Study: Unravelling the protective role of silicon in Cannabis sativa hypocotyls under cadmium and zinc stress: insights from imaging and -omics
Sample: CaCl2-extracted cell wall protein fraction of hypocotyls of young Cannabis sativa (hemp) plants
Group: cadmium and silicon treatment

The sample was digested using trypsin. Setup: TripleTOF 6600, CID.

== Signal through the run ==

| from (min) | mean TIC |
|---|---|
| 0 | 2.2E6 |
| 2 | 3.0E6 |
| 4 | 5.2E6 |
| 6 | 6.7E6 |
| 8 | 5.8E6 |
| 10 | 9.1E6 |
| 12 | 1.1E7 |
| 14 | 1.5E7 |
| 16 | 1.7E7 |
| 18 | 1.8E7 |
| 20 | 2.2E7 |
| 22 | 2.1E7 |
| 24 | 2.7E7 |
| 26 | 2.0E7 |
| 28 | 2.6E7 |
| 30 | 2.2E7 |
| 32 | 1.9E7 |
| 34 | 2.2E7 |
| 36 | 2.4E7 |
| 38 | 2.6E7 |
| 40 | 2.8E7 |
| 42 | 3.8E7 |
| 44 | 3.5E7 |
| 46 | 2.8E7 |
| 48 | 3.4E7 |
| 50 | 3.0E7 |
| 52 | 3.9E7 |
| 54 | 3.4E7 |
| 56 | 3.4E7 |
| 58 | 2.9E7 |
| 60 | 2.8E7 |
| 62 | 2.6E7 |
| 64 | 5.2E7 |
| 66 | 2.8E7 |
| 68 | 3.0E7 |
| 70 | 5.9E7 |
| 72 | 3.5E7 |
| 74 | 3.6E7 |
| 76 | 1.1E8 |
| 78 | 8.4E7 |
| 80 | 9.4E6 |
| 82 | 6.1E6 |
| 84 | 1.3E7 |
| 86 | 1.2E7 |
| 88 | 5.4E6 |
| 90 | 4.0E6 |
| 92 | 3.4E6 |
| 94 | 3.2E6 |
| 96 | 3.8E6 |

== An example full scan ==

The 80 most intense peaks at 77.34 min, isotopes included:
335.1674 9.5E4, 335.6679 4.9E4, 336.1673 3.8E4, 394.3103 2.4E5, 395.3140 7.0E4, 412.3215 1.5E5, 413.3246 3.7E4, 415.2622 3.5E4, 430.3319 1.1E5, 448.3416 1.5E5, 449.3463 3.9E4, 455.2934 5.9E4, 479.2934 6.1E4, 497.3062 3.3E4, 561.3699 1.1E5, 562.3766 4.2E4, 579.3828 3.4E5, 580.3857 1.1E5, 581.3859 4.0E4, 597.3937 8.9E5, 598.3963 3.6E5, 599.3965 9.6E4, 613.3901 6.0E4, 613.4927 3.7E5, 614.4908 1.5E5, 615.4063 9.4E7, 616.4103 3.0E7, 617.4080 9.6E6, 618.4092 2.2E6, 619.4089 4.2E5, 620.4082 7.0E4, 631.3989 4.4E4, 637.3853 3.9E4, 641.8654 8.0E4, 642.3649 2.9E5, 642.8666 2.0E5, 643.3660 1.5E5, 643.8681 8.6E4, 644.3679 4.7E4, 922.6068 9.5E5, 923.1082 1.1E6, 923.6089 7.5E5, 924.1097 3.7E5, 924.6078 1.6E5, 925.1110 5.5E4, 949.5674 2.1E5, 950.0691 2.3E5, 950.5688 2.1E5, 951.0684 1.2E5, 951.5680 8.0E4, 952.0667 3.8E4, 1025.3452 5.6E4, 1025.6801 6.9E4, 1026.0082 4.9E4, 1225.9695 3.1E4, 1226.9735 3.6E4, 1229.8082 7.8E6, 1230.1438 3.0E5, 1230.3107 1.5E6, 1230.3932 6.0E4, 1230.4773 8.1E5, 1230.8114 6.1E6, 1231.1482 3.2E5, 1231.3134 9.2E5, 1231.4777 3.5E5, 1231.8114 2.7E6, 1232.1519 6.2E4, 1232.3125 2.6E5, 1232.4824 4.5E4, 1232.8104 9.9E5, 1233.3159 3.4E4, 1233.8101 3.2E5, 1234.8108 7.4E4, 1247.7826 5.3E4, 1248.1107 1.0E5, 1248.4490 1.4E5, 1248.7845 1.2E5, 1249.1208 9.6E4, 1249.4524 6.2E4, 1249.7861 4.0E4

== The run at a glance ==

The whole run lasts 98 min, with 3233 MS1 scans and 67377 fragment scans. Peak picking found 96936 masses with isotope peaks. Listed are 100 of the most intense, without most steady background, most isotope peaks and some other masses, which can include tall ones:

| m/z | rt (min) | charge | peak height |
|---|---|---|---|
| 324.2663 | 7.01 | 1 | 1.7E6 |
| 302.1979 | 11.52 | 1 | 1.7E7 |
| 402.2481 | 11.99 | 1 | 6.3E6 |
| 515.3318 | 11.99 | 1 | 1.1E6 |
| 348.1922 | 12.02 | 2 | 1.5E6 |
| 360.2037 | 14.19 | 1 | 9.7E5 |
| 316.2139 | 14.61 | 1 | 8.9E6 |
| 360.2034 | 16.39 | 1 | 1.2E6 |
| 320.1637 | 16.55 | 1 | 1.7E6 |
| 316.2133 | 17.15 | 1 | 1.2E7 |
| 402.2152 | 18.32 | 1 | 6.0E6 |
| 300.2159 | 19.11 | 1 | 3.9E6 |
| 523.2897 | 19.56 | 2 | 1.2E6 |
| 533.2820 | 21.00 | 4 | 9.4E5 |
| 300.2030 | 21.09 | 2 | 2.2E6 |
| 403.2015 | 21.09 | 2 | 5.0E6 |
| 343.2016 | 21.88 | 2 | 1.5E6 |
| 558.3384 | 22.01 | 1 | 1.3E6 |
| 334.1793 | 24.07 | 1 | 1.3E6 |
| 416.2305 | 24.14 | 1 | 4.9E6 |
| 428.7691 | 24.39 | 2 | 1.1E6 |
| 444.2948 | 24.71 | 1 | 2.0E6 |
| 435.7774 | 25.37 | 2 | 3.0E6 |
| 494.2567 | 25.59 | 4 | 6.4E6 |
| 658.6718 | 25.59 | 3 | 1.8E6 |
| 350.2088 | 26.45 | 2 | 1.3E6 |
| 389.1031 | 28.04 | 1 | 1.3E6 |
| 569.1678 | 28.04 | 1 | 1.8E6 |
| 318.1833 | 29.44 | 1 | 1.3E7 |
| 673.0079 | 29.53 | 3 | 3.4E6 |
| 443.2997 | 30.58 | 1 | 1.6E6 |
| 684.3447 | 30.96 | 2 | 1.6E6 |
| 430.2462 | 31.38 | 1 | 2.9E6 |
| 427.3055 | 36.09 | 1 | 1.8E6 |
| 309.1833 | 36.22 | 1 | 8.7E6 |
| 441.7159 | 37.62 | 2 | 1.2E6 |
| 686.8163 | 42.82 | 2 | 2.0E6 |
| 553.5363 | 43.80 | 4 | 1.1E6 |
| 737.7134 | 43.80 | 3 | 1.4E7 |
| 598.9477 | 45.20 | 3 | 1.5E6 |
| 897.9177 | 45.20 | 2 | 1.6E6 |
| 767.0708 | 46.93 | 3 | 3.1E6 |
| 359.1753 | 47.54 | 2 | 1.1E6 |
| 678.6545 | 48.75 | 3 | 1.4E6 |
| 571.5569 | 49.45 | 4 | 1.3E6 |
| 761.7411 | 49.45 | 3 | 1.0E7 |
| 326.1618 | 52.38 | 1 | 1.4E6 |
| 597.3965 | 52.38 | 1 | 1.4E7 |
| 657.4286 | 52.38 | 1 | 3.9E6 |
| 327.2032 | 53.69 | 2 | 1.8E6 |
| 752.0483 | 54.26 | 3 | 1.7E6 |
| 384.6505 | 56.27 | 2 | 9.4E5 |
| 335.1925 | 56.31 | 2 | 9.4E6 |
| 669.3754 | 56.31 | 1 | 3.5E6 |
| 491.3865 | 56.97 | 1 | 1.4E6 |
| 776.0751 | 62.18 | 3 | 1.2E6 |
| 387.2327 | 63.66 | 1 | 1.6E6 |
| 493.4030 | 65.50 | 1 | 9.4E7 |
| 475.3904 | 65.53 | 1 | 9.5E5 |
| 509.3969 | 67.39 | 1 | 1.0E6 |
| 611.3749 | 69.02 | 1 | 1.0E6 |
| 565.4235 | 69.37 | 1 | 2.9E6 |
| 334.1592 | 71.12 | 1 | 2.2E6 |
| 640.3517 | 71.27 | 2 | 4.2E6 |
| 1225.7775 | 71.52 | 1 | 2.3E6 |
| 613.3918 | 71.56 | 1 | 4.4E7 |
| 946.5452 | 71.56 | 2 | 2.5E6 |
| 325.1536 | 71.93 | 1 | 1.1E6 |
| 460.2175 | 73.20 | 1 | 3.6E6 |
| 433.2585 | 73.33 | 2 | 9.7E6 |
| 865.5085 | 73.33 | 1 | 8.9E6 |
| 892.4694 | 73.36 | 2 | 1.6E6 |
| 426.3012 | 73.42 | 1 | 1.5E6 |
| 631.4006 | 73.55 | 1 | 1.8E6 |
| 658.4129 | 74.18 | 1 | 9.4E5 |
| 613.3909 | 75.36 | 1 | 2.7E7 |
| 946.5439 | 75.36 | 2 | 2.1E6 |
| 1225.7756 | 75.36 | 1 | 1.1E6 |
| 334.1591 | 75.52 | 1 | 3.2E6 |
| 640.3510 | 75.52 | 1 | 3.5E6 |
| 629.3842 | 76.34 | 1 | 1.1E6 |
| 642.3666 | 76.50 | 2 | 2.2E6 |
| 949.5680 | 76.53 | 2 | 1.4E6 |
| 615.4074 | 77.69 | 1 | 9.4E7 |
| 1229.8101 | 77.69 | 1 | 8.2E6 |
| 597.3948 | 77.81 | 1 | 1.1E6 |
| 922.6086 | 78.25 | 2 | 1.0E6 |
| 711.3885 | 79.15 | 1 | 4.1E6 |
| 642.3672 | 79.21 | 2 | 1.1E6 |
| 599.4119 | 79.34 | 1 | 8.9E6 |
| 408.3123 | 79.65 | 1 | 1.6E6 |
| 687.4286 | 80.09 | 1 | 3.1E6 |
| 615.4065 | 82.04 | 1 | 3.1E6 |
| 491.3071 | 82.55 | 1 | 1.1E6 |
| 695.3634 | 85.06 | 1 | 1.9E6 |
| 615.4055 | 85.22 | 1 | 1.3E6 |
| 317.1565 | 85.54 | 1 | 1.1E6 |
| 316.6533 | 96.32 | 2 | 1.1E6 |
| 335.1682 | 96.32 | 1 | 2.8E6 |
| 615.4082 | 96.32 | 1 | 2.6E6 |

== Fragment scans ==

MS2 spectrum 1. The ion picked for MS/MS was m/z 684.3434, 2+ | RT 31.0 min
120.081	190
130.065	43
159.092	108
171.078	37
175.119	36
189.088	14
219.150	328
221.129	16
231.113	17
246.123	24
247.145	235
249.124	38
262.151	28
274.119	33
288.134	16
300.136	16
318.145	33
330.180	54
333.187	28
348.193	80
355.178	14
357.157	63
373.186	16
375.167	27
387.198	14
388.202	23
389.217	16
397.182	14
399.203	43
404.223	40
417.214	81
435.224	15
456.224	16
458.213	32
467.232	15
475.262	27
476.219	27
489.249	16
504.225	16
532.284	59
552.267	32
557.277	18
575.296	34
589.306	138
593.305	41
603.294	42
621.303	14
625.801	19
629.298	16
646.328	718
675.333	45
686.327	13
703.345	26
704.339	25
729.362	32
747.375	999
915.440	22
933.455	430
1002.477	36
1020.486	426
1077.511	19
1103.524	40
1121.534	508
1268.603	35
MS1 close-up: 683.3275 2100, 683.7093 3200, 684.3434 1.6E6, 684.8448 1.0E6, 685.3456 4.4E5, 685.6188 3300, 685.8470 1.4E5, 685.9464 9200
Assignments: y1+ (175.119), y2+ (262.151), y3+ (333.187), y4+ (404.223), y5+ (475.262), y6+ (532.284), y7+ (589.306), y8+ (646.328), y9+ (747.375), y10+ (933.455), y10++ (467.232), y11+ (1020.486), y12+ (1121.534), y13+ (1268.603), b2+ (247.145), b3+ (348.193), b4+ (435.224), b5+ (621.303), y4-NH3+ (387.198), y8-NH3+ (629.298), y9-H2O+ (729.362), y10-H2O+ (915.440), y11-H2O+ (1002.477), y12-H2O+ (1103.524), y12-H2O++ (552.267), y13-H2O++ (625.801), b3-H2O+ (330.180), b4-H2O+ (417.214), b5-H2O+ (603.294), b6-H2O+ (704.339), a2+ (219.150), a5+ (593.305), precursor-H2O++ (675.333), TS-H2O internal (171.078), TS internal (189.088), FT-CO internal (221.129), FT-H2O internal (231.113), SW-CO internal (246.123), FT internal (249.124), SW internal (274.119), WT internal (288.134), TSW-H2O internal (357.157), TSW internal (375.167), immonium F (120.081), immonium W (159.092)
Best candidate: VFTSWTGGGAAASR
Confidence in the match: 0.99

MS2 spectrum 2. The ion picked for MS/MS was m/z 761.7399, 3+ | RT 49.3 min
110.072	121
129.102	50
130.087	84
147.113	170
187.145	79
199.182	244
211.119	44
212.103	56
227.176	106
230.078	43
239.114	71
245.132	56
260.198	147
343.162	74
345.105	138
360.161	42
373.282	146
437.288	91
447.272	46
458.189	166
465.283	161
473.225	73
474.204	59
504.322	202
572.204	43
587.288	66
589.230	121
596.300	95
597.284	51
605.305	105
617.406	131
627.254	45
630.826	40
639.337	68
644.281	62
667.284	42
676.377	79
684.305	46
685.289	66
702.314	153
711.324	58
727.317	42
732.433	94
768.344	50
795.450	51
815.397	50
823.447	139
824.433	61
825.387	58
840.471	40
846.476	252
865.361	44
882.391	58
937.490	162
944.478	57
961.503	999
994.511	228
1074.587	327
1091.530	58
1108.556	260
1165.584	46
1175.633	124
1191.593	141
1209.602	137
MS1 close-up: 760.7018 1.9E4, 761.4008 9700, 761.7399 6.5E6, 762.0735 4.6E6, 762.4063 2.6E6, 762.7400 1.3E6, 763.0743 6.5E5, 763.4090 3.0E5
Assignments: y1+ (147.113), y2+ (260.198), y3+ (373.282), y3++ (187.145), y4+ (504.322), y5+ (617.406), y6+ (732.433), y7+ (846.476), y8+ (961.503), y9+ (1074.587), y10+ (1175.633), b2+ (227.176), b4+ (465.283), b6+ (676.377), b7+ (823.447), b8+ (937.490), b9+ (994.511), b10+ (1108.556), b11+ (1209.602), b11++ (605.305), y1-H2O+ (129.102), y1-NH3+ (130.087), y8-NH3+ (944.478), b4-H2O+ (447.272), b10-NH3+ (1091.530), b11-H2O+ (1191.593), b11-H2O++ (596.300), b15-NH3++ (825.387), a2+ (199.182), a4+ (437.288), a7+ (795.450), TH-CO internal (211.119), PN internal (212.103), DN internal (230.078), TH internal (239.114), IM internal (245.132), LDN internal (343.162), DND internal (345.105), DIM internal (360.161), LDND internal (458.189), NDIM internal (474.204), PNFNGN internal (644.281), immonium H (110.072)
Best candidate: IITHPNFNGNTLDNDIMLIK
Confidence in the match: 0.99

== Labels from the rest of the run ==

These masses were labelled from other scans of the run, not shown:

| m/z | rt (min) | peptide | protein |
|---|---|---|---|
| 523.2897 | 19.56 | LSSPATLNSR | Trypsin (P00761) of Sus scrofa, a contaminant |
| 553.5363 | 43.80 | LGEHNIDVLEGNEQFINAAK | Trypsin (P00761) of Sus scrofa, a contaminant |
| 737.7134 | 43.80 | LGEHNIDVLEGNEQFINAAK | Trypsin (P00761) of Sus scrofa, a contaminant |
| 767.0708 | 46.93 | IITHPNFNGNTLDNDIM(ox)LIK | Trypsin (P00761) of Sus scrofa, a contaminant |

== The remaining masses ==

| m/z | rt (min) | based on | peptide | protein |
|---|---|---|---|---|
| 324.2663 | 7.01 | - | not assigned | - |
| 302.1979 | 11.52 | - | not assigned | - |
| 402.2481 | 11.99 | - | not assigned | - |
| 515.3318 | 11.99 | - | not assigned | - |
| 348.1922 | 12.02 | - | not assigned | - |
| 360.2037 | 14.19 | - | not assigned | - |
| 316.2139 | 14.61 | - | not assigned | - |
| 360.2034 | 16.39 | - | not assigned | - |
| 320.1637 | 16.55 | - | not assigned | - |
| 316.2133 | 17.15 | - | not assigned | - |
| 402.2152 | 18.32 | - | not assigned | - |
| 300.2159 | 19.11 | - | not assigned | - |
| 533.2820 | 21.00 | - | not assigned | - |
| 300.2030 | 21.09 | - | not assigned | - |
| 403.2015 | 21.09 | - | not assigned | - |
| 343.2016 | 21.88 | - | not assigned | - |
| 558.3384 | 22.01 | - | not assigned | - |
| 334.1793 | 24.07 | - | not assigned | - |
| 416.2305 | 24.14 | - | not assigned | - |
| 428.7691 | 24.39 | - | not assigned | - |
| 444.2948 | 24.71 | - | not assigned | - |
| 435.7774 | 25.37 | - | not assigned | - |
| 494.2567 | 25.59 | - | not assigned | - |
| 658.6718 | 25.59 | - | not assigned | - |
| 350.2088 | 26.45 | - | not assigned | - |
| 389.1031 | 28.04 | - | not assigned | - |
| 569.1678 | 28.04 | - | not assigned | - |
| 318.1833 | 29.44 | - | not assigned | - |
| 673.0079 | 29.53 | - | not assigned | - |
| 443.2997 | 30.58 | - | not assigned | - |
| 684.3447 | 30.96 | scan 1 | VFTSWTGGGAAASR | Protease 1 (P15636) of Achromobacter lyticus, a contaminant |
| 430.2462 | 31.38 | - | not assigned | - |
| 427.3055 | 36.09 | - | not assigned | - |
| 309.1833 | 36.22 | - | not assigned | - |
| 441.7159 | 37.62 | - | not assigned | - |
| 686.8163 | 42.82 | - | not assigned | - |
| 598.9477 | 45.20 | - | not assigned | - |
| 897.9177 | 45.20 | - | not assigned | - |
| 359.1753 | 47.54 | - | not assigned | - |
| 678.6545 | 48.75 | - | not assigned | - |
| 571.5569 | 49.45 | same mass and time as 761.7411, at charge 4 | IITHPNFNGNTLDNDIMLIK | Trypsin (P00761) of Sus scrofa, a contaminant |
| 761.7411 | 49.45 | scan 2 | IITHPNFNGNTLDNDIMLIK | Trypsin (P00761) of Sus scrofa, a contaminant |
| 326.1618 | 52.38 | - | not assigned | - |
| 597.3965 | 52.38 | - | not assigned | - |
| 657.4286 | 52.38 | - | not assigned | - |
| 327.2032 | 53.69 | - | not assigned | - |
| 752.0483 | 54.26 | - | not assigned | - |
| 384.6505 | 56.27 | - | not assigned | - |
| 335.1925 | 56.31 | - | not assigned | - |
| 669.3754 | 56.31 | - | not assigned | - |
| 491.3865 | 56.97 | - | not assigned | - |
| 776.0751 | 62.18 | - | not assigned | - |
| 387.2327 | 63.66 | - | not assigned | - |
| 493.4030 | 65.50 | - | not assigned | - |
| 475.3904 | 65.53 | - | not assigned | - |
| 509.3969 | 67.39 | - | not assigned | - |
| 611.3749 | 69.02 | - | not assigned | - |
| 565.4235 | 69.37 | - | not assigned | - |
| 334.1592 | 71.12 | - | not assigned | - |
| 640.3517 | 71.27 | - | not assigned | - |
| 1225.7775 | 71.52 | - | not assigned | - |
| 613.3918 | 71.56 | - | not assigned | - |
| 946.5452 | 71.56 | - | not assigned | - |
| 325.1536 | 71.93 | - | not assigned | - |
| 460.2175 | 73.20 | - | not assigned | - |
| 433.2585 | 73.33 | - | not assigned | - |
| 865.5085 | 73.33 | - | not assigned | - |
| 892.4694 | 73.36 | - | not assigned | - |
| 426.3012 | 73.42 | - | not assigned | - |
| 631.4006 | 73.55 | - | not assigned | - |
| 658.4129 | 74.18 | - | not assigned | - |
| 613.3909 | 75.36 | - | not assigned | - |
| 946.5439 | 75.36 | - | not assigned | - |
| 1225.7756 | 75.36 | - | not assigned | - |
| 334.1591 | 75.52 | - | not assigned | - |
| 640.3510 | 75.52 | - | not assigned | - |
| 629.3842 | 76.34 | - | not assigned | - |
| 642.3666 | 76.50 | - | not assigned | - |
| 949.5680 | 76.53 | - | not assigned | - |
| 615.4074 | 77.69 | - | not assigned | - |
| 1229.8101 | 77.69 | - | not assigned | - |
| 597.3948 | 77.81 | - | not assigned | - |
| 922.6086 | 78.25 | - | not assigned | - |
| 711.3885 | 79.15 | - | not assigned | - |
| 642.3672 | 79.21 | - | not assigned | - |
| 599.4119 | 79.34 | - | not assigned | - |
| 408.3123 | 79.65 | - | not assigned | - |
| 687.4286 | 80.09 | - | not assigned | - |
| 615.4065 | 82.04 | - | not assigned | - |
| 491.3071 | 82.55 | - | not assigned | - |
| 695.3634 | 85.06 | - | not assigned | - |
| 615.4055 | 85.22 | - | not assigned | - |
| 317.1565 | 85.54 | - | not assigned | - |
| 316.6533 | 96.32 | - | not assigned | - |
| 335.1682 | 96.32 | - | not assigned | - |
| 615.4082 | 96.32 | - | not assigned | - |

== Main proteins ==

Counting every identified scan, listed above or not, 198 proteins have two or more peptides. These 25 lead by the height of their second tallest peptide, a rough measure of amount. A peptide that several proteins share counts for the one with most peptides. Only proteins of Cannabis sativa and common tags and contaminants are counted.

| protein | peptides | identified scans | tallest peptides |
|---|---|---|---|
| Trypsin (P00761, Sus scrofa), a common contaminant | 4 | 54 | 1.4E7 1.0E7 5.8E6 |
| Uncharacterized protein (G4B88_002818, A0A7J6ECV9) | 6 | 24 | 3.7E5 2.4E5 6.4E4 |
| Peroxidase (LOC115708240, A0A803QU24) | 16 | 63 | 2.6E5 2.3E5 2.0E5 |
| Peroxidase (LOC115702218, A0A803QSK5) | 8 | 25 | 4.2E5 2.2E5 6.9E4 |
| Peroxidase (A0A803NSN1) | 13 | 38 | 1.9E5 1.8E5 1.7E5 |
| Protease 1 (P15636, Achromobacter lyticus), a common contaminant | 3 | 31 | 1.6E6 1.8E5 2.9E4 |
| 5-methyltetrahydropteroyltriglutamate--homocysteine S-methyltransferase (G4B88_008947, A0A7J6HQF4) | 13 | 31 | 1.8E5 1.7E5 8.0E4 |
| Germin-like protein (G4B88_029634, A0A7J6EXR1) | 5 | 11 | 1.9E5 1.6E5 8.4E4 |
| Beta-fructofuranosidase (LOC115699684, A0A803QKE4) | 15 | 36 | 1.8E5 1.5E5 7.5E4 |
| Peroxidase (LOC115719602, A0A803PWX8) | 9 | 26 | 1.5E5 1.4E5 6.7E4 |
| Uncharacterized protein (LOC115725002, A0A803Q8A1) | 8 | 20 | 2.3E5 1.3E5 1.1E5 |
| DUF642 domain-containing protein (A0AB40E9M6) | 10 | 29 | 1.5E5 1.2E5 7.7E4 |
| (R)-mandelonitrile lyase (G4B88_016288, A0A7J6GLR3) | 9 | 21 | 1.6E5 1.2E5 1.1E5 |
| Peptidase A1 domain-containing protein (LOC115705455, A0A803NSL1) | 11 | 35 | 8.5E5 1.1E5 8.5E4 |
| SCP domain-containing protein (G4B88_006669, A0A7J6GGT1) | 4 | 12 | 1.5E5 9.7E4 3.6E4 |
| 16 kDa subunit of oxygen evolving system of photosystem II (G4B88_010553, A0A7J6GAL5) | 5 | 15 | 1.4E5 8.7E4 6.6E4 |
| Tr-type G domain-containing protein (A0A803PWK6) | 6 | 16 | 1.3E5 7.1E4 5.3E4 |
| Basic blue protein (LOC115694767, A0AB40E5X9) | 2 | 7 | 8.1E5 7.1E4 |
| Ubiquitin-like domain-containing protein (A0A803NZU3) | 3 | 10 | 7.9E5 7.0E4 1.4E4 |
| peroxidase (F8388_025831, A0A7J6F9L1) | 9 | 21 | 7.7E4 6.9E4 4.9E4 |
| Peroxidase (G4B88_002222, A0A7J6FYU9) | 8 | 26 | 1.8E5 6.6E4 6.4E4 |
| Leucine-rich repeat-containing N-terminal plant-type domain-containing protein (G4B88_012294, A0A7J6I653) | 7 | 18 | 8.1E4 6.5E4 4.2E4 |
| Peroxidase (A0A803PEE8) | 6 | 23 | 7.4E4 6.2E4 5.0E4 |
| Acid phosphatase (F8388_023985, A0A7J6EUM8) | 8 | 18 | 8.9E4 6.0E4 3.9E4 |
| Fibronectin type III-like domain-containing protein (A0A803Q8X3) | 12 | 23 | 2.4E5 5.9E4 4.1E4 |